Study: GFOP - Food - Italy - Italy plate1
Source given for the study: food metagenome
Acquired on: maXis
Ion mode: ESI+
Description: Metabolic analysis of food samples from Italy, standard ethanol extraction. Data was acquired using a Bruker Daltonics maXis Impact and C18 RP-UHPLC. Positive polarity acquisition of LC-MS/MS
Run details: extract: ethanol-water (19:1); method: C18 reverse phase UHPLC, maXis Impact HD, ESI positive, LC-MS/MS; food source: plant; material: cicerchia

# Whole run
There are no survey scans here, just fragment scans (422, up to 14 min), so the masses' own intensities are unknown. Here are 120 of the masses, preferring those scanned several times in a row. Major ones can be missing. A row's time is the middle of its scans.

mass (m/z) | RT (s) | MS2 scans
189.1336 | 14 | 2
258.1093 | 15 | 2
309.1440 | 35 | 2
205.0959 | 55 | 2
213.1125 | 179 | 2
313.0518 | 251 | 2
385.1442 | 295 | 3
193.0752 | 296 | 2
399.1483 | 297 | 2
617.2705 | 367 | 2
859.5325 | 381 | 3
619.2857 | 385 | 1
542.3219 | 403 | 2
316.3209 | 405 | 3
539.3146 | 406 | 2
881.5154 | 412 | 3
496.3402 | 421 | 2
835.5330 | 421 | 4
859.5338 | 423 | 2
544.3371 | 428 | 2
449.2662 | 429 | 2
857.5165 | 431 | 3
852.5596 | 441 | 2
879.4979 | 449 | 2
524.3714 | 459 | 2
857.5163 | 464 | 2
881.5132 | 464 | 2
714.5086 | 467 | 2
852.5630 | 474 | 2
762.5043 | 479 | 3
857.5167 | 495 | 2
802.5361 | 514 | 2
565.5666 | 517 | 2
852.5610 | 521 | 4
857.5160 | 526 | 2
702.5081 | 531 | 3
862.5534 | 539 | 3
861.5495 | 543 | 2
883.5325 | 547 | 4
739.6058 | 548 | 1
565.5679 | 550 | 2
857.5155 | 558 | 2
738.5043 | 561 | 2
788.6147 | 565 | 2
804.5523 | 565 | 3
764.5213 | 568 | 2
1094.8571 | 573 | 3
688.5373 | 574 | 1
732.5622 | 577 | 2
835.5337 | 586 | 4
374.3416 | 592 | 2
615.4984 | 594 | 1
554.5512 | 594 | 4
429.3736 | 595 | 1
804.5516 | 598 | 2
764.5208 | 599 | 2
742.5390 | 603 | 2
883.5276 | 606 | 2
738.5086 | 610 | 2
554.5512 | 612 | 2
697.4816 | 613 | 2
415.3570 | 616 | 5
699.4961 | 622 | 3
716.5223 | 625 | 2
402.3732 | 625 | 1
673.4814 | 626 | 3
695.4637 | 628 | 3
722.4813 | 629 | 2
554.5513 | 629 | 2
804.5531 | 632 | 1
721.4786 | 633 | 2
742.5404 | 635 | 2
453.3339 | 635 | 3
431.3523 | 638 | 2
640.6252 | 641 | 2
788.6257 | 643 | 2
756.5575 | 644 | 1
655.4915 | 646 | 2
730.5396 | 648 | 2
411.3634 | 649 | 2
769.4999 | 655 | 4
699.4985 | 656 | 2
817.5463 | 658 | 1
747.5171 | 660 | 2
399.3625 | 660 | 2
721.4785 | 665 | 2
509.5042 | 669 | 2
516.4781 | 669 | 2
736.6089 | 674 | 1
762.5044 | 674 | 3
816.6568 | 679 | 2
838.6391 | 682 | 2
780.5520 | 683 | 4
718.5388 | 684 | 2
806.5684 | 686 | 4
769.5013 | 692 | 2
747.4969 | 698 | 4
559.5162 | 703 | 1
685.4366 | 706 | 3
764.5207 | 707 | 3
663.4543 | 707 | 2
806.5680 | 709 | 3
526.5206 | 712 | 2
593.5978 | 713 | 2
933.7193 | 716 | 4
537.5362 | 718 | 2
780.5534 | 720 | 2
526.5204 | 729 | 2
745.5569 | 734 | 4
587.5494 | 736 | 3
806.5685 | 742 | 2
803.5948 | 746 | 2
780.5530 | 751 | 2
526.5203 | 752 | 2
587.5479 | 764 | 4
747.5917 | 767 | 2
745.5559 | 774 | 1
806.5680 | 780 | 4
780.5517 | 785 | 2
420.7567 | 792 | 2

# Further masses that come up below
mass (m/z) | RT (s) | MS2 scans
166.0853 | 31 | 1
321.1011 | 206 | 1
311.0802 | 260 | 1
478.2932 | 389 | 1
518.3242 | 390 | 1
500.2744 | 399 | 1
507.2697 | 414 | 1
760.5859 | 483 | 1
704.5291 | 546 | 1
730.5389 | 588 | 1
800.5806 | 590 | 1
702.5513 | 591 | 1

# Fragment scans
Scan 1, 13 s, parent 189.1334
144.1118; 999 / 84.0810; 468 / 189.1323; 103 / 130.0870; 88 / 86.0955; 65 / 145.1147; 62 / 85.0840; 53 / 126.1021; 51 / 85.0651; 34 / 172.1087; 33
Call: Homoarginine, C7H16N4O2, [M+H]+, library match (level 2). SMILES N=C(N)NCCCCC(N)C(=O)O. Class: Organic acids and derivatives / Carboxylic acids and derivatives.
Peaks:
84.0810 = C5H10N+
85.0651 = C5H9O+
86.0955 = C5H12N+
126.1021 = C6H12N3+ loss of CH5NO2
130.0870 = C6H12NO2+ from *CCCCC(N)C(=O)O
144.1118 = C6H14N3O+ loss of CH3NO
172.1087 = C7H14N3O2+ loss of NH3
189.1323 = C7H17N4O2+ precursor

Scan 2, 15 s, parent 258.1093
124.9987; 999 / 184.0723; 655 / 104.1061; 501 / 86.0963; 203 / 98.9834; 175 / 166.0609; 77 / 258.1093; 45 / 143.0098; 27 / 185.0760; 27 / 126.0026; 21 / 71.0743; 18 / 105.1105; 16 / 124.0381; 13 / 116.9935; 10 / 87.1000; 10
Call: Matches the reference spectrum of Glycero-3-phosphocholine. Formula C8H20NO6P, ion [M+H]+, structure OC(CO)COP(=O)([O-])OCC[N+](C)(C)C. (Lipids and lipid-like molecules > Glycerophospholipids).
Peaks:
86.0963 = C5H12N+
98.9834 = H4O4P+
104.1061 = C5H14NO+ choline
124.9987 = C2H6O4P+
166.0609 = C5H13NO3P+ from *P(=O)([O-])OCC[N+](C)(C)C
184.0723 = C5H15NO4P+ phosphocholine head group
258.1093 = C8H21NO6P+ precursor

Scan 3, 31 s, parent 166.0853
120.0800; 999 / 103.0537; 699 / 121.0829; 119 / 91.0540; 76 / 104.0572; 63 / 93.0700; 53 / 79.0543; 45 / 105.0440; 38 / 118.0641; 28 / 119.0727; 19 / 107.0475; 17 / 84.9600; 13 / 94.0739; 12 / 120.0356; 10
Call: C9H11NO2, seen as [M+H]+. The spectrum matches Phenylalanine, NC(Cc1ccccc1)C(=O)O (MSI level 2).
Peaks:
79.0543 = C6H7+ from *c1ccccc1
91.0540 = C7H7+ benzyl/tropylium
93.0700 = C7H9+ from *Cc1ccccc1
103.0537 = C8H7+ loss of CH5NO2
120.0800 = C8H10N+ phenylalanine immonium

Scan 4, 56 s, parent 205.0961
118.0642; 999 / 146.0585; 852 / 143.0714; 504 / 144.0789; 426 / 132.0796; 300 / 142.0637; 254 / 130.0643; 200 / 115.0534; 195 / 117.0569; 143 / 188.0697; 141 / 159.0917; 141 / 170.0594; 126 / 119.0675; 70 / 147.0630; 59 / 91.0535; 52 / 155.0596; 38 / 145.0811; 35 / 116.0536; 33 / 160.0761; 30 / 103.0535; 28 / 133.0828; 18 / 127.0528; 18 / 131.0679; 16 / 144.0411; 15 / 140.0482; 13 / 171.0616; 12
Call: Neutral formula C11H12N2O2 ([M+H]+); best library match Tryptophan, SMILES NC(Cc1c[nH]c2ccccc12)C(=O)O. Class: Indoles and derivatives.
Peaks:
91.0535 = C7H7+
115.0534 = C9H7+ loss of C2H6N2O2
118.0642 = C8H8N+ from *c1c[nH]c2ccccc12
127.0528 = C10H7+ loss of CH6N2O2
130.0643 = C9H8N+ indolylmethyl (quinolinium)
132.0796 = C9H10N+ from *Cc1c[nH]c2ccccc12
142.0637 = C10H8N+ loss of CH5NO2
144.0789 = C10H10N+ loss of CH3NO2
146.0585 = C9H8NO+ loss of C2H5NO
159.0917 = C10H11N2+ tryptophan immonium
170.0594 = C11H8NO+ loss of H2O + NH3
188.0697 = C11H10NO2+ loss of NH3

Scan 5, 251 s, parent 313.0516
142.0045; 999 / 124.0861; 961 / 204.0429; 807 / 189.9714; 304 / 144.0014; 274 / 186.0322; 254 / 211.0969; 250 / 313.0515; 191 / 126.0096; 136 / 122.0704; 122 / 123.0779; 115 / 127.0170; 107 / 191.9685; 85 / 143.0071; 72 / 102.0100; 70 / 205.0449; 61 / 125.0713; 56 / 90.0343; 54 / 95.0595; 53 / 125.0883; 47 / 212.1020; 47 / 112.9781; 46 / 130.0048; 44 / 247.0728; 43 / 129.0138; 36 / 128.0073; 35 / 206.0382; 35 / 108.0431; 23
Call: Tentatively Cc1cc(C)nc(NS(=O)(=O)c2ccc(N)c(Cl)c2)n1 (C12H13ClN4O2S, [M+H]+). Class: Benzene and substituted derivatives.
Ranked candidates for C12H13ClN4O2S [M+H]+:
Cc1cc(C)nc(NS(=O)(=O)c2ccc(N)c(Cl)c2)n1 (65%)
Cc1cc(C)nc(NS(=O)(=O)c2ccc(N)cc2Cl)n1 (5%)
not listed (30%)
Peaks:
90.0343 = C6H4N+
95.0595 = C5H7N2+
102.0100 = C4H5ClN+
112.9781 = C5H2ClO+
122.0704 = C6H8N3+
124.0861 = C6H10N3+
125.0713 = C6H9N2O+
126.0096 = C6H5ClN+
130.0048 = C5H5ClNO+
142.0045 = C6H5ClNO+
189.9714 = C6H5ClNO2S+
211.0969 = C12H11N4+
247.0728 = C12H12ClN4+ loss of H2O2S
313.0515 = C12H14ClN4O2S+ precursor

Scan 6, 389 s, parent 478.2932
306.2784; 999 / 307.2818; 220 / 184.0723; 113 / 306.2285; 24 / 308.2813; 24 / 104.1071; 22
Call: [M+H]+ of C23H44NO7P; a weak lead is GP-NAE 18:2, CCCCCC=CCC=CCCCCCCCC(=O)NCCOP(=O)(O)OCC(O)CO or something close to it. Class: Glycerophospholipids.
Peaks:
184.0723 = C5H15NO4P+
306.2784 = C20H36NO+

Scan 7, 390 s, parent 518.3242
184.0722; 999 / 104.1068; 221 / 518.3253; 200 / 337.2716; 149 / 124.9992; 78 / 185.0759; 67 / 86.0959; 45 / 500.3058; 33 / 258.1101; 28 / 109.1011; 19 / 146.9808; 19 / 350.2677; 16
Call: Lipid: LPC 18:3 (C26H48NO7P, [M+H]+). The chain is known only by its carbons and double bonds.
Peaks:
86.0959 = C5H12N+
104.1068 = C5H14NO+
124.9992 = C2H6O4P+
184.0722 = C5H15NO4P+
337.2716 = C21H37O3+
518.3253 = C26H49NO7P+ precursor

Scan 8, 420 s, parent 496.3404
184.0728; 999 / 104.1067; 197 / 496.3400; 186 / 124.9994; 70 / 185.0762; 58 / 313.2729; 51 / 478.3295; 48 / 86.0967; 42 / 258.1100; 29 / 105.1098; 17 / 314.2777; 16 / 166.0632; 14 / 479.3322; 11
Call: Lipid: LPC 16:0 (C24H50NO7P, [M+H]+). Branching and the place of the chain on the backbone are not determined.
Peaks:
86.0967 = C5H12N+
104.1067 = C5H14NO+
124.9994 = C2H6O4P+
184.0728 = C5H15NO4P+
313.2729 = C19H37O3+
478.3295 = C24H49NO6P+ loss of H2O
496.3400 = C24H51NO7P+ precursor

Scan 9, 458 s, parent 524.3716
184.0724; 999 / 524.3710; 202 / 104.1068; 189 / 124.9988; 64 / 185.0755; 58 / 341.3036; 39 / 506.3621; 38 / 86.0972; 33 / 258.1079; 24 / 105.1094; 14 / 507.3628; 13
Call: [M+H]+ of LPC 18:0, C26H54NO7P (rule-based lipid annotation).
Peaks:
104.1068 = C5H14NO+
124.9988 = C2H6O4P+
184.0724 = C5H15NO4P+
524.3710 = C26H55NO7P+ precursor

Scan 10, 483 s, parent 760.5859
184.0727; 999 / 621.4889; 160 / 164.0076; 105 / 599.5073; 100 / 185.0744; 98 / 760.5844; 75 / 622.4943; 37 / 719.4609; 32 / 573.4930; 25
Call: Lipid: PC 34:1 (C42H82NO8P, [M+H]+).
Peaks:
184.0727 = C5H15NO4P+
760.5844 = C42H83NO8P+ precursor

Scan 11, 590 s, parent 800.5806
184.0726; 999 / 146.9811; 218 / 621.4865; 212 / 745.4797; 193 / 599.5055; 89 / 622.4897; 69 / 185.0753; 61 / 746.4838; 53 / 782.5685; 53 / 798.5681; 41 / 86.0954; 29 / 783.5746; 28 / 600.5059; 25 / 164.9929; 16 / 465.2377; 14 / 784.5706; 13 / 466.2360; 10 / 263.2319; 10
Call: Tentatively the lipid PC 36:3;O (C44H82NO9P, [M+H]+).
Peaks:
184.0726 = C5H15NO4P+
782.5685 = C44H81NO8P+ loss of H2O

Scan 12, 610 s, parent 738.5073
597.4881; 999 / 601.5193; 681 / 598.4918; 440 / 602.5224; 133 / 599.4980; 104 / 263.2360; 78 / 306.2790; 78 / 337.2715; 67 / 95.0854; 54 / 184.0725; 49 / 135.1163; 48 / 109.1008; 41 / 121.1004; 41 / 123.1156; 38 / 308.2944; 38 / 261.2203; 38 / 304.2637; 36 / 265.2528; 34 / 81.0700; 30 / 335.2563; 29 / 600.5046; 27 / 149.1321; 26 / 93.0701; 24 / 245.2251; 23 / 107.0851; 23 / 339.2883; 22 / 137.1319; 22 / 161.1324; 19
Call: [M+H]+ of PE 36:5, C41H72NO8P (rule-based lipid annotation).
Peaks:
95.0854 = C7H11+
109.1008 = C8H13+
121.1004 = C9H13+
135.1163 = C10H15+
263.2360 = C18H31O+
306.2790 = C20H36NO+
337.2715 = C21H37O3+
597.4881 = C39H65O4+
601.5193 = C39H69O4+

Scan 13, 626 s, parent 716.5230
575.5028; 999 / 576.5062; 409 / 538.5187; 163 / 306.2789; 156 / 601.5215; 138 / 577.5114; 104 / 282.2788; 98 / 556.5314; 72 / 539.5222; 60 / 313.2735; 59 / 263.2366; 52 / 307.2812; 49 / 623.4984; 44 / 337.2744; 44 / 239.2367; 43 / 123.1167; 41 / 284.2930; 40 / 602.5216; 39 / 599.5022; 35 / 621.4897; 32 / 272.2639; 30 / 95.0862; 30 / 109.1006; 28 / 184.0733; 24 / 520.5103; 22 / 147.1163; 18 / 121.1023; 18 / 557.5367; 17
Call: Lipid: PE 34:2 (C39H74NO8P, [M+H]+). Sum composition; the individual chains are not resolved.
Peaks:
123.1167 = C9H15+
239.2367 = C16H31O+
263.2366 = C18H31O+
282.2788 = C18H36NO+
284.2930 = C18H38NO+
306.2789 = C20H36NO+
313.2735 = C19H37O3+
337.2744 = C21H37O3+
538.5187 = C34H68NO3+
575.5028 = C37H67O4+
623.4984 = C34H72O7P+ loss of C5H3NO

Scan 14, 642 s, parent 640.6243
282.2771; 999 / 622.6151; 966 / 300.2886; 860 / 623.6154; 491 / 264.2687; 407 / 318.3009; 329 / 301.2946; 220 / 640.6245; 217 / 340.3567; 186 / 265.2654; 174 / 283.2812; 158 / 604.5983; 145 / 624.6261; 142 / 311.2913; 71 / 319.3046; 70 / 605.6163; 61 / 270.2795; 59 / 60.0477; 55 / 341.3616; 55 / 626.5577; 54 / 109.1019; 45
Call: Probably Cer 40:0;O3, C40H81NO4, as [M+H]+.
Peaks:
109.1019 = C8H13+
264.2687 = C18H34N+
270.2795 = C17H36NO+
282.2771 = C18H36NO+
300.2886 = C18H38NO2+
311.2913 = C20H39O2+
318.3009 = C18H40NO3+
340.3567 = C22H46NO+
604.5983 = C40H78NO2+ loss of 2 H2O
622.6151 = C40H80NO3+ loss of H2O
640.6245 = C40H82NO4+ precursor

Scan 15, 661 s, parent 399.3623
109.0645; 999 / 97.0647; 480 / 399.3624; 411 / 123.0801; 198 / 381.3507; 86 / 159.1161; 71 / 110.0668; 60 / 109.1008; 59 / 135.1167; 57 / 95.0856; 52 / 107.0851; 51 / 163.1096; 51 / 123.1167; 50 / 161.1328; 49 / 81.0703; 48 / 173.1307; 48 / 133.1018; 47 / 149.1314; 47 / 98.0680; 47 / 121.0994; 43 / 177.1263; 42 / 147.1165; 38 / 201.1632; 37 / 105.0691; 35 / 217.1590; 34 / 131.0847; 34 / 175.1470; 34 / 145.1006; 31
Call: Tentatively campest-4-en-3-one, CC(C)C(C)CCC(C)C1CCC2C3CCC4=CC(=O)CCC4(C)C3CCC12C (C28H46O, [M+H]+). Class: Steroids and steroid derivatives.
Ranked candidates for C28H46O [M+H]+:
campest-4-en-3-one, CC(C)C(C)CCC(C)C1CCC2C3CCC4=CC(=O)CCC4(C)C3CCC12C (68%)
CCC(C)CCCC(C)C1CCC2C3CCC4=CC(=O)CCC4(C)C3CCC12C (3%)
not listed (29%)
Peaks:
81.0703 = C6H9+
95.0856 = C7H11+
97.0647 = C6H9O+
107.0851 = C8H11+
109.0645 = C7H9O+
109.1008 = C8H13+
123.0801 = C8H11O+
123.1167 = C9H15+
133.1018 = C10H13+
135.1167 = C10H15+
149.1314 = C11H17+
159.1161 = C12H15+
161.1328 = C12H17+
173.1307 = C13H17+
177.1263 = C12H17O+
381.3507 = C28H45+ loss of H2O
399.3624 = C28H47O+ precursor

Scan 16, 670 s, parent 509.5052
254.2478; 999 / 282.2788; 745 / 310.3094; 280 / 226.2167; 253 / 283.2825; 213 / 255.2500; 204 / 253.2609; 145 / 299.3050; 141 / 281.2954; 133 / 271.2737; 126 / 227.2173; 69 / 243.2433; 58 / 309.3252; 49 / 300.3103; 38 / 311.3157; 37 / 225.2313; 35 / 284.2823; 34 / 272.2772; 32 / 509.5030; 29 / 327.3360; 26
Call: [M+H]+ of C32H64N2O2; a weak lead is N-[2-(tetradecanoylamino)ethyl]hexadecanamide, CCCCCCCCCCCCCCCC(=O)NCCNC(=O)CCCCCCCCCCCCC or something close to it. Class: Fatty Acyls.
Peaks:
226.2167 = C14H28NO+
243.2433 = C14H31N2O+
253.2609 = C16H33N2+
254.2478 = C16H32NO+
271.2737 = C16H35N2O+
281.2954 = C18H37N2+
282.2788 = C18H36NO+
299.3050 = C18H39N2O+
309.3252 = C20H41N2+
310.3094 = C20H40NO+
509.5030 = C32H65N2O2+ precursor

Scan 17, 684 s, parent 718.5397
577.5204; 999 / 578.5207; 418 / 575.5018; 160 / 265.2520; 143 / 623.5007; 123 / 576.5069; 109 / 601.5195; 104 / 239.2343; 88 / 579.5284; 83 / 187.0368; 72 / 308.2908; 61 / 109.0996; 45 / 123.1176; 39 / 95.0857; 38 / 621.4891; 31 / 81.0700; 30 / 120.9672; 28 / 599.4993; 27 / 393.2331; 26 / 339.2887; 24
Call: phosphatidylethanolamine; PE 34:1; C39H76NO8P; [M+H]+.
Peaks:
109.0996 = C8H13+
239.2343 = C16H31O+
265.2520 = C18H33O+
575.5018 = C37H67O4+
576.5069 = C33H71NO4P+
577.5204 = C37H69O4+
578.5207 = C33H73NO4P+
623.5007 = C34H72O7P+ loss of C5H5NO

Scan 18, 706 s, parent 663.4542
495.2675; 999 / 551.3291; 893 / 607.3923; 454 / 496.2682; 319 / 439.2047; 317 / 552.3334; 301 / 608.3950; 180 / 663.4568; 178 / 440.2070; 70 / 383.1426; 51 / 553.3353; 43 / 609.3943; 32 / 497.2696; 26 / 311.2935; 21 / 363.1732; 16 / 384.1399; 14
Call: C42H63O4P, seen as [M+H]+. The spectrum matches Tris(2,4-di-tert-butylphenyl)phosphate, P(=O)(Oc1ccc(C(C)(C)C)cc1C(C)(C)C)(Oc1ccc(C(C)(C)C)cc1C(C)(C)C)Oc1ccc(C(C)(C)C)cc1C(C)(C)C (MSI level 2). No standard was run, so an isomer is possible. Class: Organic acids and derivatives > Organic phosphoric acids and derivatives.
Peaks:
439.2047 = C26H32O4P+
495.2675 = C30H40O4P+
551.3291 = C34H48O4P+
607.3923 = C38H56O4P+ loss of C4H8
663.4568 = C42H64O4P+ precursor

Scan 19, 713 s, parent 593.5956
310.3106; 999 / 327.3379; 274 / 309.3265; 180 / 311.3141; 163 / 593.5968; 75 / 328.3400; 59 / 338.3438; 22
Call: Likely CCCCCCCCCCCCCCCCCC(=O)NCCNC(=O)CCCCCCCCCCCCCCCCC or a close isomer (C38H76N2O2, [M+H]+). Class: Fatty Acyls.
Peaks:
309.3265 = C20H41N2+
310.3106 = C20H40NO+
327.3379 = C20H43N2O+
593.5968 = C38H77N2O2+ precursor

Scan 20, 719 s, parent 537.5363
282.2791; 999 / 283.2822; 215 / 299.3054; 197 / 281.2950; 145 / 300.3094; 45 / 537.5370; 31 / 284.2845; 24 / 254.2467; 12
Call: [M+H]+ of C34H68N2O2; a weak lead is N-[2-(hexadecanoylamino)ethyl]hexadecanamide, CCCCCCCCCCCCCCCC(=O)NCCNC(=O)CCCCCCCCCCCCCCC or something close to it. Class: Fatty Acyls.
Peaks:
281.2950 = C18H37N2+
282.2791 = C18H36NO+
299.3054 = C18H39N2O+
537.5370 = C34H69N2O2+ precursor

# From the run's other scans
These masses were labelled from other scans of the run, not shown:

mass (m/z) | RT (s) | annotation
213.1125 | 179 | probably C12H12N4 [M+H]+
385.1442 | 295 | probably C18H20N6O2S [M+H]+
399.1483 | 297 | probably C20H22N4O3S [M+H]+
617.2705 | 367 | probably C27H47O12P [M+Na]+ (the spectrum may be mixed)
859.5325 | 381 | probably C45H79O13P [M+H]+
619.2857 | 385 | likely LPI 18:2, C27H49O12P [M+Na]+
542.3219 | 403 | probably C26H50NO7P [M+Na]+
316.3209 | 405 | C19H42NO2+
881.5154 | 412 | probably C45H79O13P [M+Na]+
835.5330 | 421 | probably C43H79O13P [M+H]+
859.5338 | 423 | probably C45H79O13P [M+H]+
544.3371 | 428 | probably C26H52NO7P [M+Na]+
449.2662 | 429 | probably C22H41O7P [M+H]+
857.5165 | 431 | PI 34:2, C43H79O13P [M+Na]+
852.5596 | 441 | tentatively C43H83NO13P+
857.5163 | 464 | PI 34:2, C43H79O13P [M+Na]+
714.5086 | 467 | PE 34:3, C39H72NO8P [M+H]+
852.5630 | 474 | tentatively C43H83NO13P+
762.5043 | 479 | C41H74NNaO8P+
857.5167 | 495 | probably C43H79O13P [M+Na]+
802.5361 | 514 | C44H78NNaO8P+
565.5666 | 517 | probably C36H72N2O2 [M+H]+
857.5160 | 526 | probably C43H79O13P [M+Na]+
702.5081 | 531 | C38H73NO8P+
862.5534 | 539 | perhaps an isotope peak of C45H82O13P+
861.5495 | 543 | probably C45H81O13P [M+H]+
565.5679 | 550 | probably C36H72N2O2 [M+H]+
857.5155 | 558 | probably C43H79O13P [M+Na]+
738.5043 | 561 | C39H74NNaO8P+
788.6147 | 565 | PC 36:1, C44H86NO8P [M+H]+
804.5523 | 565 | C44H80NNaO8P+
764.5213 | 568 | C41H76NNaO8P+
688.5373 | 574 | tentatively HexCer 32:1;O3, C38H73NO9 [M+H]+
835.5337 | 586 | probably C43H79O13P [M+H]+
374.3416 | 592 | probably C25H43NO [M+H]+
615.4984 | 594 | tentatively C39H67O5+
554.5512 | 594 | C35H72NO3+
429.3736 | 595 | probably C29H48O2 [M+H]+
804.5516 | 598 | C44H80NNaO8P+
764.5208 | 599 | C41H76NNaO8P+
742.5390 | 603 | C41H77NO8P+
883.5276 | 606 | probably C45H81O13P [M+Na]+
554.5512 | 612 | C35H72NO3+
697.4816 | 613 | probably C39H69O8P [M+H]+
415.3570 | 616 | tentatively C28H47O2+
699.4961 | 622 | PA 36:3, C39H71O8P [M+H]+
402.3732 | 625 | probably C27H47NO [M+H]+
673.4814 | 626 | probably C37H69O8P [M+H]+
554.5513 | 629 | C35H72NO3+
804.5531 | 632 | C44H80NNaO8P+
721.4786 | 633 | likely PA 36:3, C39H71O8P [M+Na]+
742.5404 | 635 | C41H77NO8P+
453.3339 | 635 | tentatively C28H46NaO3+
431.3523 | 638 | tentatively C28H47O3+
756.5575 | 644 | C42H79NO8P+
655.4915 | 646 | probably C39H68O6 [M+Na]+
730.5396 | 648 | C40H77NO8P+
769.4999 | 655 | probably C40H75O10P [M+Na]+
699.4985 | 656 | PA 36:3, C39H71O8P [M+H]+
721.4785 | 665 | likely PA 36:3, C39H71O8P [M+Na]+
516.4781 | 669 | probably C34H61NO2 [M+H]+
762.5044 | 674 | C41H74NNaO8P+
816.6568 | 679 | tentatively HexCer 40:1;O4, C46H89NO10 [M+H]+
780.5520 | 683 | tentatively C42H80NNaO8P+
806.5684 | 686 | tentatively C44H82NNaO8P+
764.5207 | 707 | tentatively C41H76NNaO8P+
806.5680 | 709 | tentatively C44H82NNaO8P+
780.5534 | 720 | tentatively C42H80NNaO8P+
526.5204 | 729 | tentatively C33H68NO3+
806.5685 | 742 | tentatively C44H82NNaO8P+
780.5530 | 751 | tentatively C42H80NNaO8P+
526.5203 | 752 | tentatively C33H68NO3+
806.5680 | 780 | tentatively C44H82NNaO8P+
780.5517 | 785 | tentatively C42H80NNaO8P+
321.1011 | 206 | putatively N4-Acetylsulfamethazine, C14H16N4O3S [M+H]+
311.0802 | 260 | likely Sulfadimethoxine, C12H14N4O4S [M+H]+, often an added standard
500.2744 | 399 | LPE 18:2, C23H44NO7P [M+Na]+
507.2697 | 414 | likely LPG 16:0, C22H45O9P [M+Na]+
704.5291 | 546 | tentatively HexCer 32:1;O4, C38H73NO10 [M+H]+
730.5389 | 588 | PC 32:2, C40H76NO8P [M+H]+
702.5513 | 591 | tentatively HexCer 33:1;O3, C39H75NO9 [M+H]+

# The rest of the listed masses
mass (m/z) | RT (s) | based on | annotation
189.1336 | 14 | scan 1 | putatively Homoarginine, C7H16N4O2 [M+H]+
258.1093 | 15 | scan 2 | putatively Glycero-3-phosphocholine, C8H20NO6P [M+H]+
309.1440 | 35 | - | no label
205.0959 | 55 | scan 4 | putatively Tryptophan, C11H12N2O2 [M+H]+
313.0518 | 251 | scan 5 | tentatively Cc1cc(C)nc(NS(=O)(=O)c2ccc(N)c(Cl)c2)n1, C12H13ClN4O2S [M+H]+, often an added standard
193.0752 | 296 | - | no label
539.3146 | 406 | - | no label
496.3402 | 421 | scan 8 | LPC 16:0, C24H50NO7P [M+H]+
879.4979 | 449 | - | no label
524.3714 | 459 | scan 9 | LPC 18:0, C26H54NO7P [M+H]+
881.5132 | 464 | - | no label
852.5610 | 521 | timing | probably [M+NH4]+ of the molecule that gives 857.5160 (C43H79O13P)
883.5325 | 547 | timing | probably [M+Na]+ of the molecule that gives 861.5495 (C45H81O13P)
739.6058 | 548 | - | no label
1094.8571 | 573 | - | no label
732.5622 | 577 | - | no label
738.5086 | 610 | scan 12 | PE 36:5, C41H72NO8P [M+H]+
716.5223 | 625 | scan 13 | PE 34:2, C39H74NO8P [M+H]+
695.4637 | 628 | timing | probably [M+Na]+ of the molecule that gives 673.4814 (C37H69O8P)
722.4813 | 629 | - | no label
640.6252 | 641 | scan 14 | likely Cer 40:0;O3, C40H81NO4 [M+H]+
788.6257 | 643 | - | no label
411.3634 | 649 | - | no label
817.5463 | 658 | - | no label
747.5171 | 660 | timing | probably [M+H]+ of the molecule that gives 769.4999 (C40H75O10P)
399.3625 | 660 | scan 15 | tentatively campest-4-en-3-one, C28H46O [M+H]+
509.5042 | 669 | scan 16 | tentatively N-[2-(tetradecanoylamino)ethyl]hexadecanamide or an isomer, C32H64N2O2 [M+H]+, usually a lab contaminant
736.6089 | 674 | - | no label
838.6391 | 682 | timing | probably [M+Na]+ of the molecule that gives 816.6568 (tentatively HexCer 40:1;O4)
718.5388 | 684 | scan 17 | PE 34:1, C39H76NO8P [M+H]+
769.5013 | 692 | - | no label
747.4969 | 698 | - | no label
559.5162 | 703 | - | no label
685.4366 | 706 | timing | probably [M+Na]+ of the molecule that gives 663.4543 (putatively Tris(2,4-di-tert-butylphenyl)phosphate), usually a lab contaminant
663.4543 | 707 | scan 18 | putatively Tris(2,4-di-tert-butylphenyl)phosphate, C42H63O4P [M+H]+, usually a lab contaminant
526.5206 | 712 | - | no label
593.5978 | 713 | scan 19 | likely CCCCCCCCCCCCCCCCCC(=O)NCCNC(=O)CCCCCCCCCCCCCCCCC or an isomer, C38H76N2O2 [M+H]+, usually a lab contaminant
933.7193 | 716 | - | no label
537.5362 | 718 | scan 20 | tentatively N-[2-(hexadecanoylamino)ethyl]hexadecanamide or an isomer, C34H68N2O2 [M+H]+, usually a lab contaminant
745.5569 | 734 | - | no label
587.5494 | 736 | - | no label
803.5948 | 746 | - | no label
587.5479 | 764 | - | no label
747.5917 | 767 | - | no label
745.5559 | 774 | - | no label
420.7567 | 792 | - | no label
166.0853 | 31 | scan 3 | putatively Phenylalanine, C9H11NO2 [M+H]+
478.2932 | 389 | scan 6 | tentatively GP-NAE 18:2 or an isomer, C23H44NO7P [M+H]+
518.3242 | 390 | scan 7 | LPC 18:3, C26H48NO7P [M+H]+
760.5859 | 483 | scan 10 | PC 34:1, C42H82NO8P [M+H]+
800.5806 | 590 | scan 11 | tentatively PC 36:3;O, C44H82NO9P [M+H]+

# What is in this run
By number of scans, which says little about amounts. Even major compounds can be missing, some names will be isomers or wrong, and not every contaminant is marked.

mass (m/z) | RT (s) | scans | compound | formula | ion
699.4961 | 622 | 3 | PA 36:3 | C39H71O8P | [M+H]+
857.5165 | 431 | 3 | PI 34:2 | C43H79O13P | [M+Na]+
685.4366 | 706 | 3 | putatively Tris(2,4-di-tert-butylphenyl)phosphate, usually a lab contaminant | C42H63O4P | probably [M+Na]+
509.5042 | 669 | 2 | tentatively N-[2-(tetradecanoylamino)ethyl]hexadecanamide or an isomer, usually a lab contaminant | C32H64N2O2 | [M+H]+
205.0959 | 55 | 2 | putatively Tryptophan | C11H12N2O2 | [M+H]+
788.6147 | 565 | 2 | PC 36:1 | C44H86NO8P | [M+H]+
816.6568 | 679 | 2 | tentatively HexCer 40:1;O4 | C46H89NO10 | [M+H]+
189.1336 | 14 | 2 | putatively Homoarginine | C7H16N4O2 | [M+H]+
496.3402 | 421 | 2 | LPC 16:0 | C24H50NO7P | [M+H]+
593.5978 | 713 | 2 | likely CCCCCCCCCCCCCCCCCC(=O)NCCNC(=O)CCCCCCCCCCCCCCCCC or an isomer, usually a lab contaminant | C38H76N2O2 | [M+H]+
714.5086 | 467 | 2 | PE 34:3 | C39H72NO8P | [M+H]+
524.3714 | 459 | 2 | LPC 18:0 | C26H54NO7P | [M+H]+
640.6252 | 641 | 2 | likely Cer 40:0;O3 | C40H81NO4 | [M+H]+
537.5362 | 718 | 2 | tentatively N-[2-(hexadecanoylamino)ethyl]hexadecanamide or an isomer, usually a lab contaminant | C34H68N2O2 | [M+H]+
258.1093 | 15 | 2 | putatively Glycero-3-phosphocholine | C8H20NO6P | [M+H]+
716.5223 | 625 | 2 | PE 34:2 | C39H74NO8P | [M+H]+
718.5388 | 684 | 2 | PE 34:1 | C39H76NO8P | [M+H]+
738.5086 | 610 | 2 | PE 36:5 | C41H72NO8P | [M+H]+
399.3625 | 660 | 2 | tentatively campest-4-en-3-one | C28H46O | [M+H]+
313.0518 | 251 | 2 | tentatively Cc1cc(C)nc(NS(=O)(=O)c2ccc(N)c(Cl)c2)n1, often an added standard | C12H13ClN4O2S | [M+H]+
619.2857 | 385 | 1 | likely LPI 18:2 | C27H49O12P | [M+Na]+
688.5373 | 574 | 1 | tentatively HexCer 32:1;O3 | C38H73NO9 | [M+H]+
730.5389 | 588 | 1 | PC 32:2 | C40H76NO8P | [M+H]+
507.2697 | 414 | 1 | likely LPG 16:0 | C22H45O9P | [M+Na]+
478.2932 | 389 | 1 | tentatively GP-NAE 18:2 or an isomer | C23H44NO7P | [M+H]+
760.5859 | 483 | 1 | PC 34:1 | C42H82NO8P | [M+H]+
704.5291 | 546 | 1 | tentatively HexCer 32:1;O4 | C38H73NO10 | [M+H]+
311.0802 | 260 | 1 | likely Sulfadimethoxine, often an added standard | C12H14N4O4S | [M+H]+
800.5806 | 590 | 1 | tentatively PC 36:3;O | C44H82NO9P | [M+H]+
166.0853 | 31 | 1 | putatively Phenylalanine | C9H11NO2 | [M+H]+
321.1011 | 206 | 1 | putatively N4-Acetylsulfamethazine | C14H16N4O3S | [M+H]+
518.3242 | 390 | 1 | LPC 18:3 | C26H48NO7P | [M+H]+
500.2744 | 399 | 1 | LPE 18:2 | C23H44NO7P | [M+Na]+
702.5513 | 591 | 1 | tentatively HexCer 33:1;O3 | C39H75NO9 | [M+H]+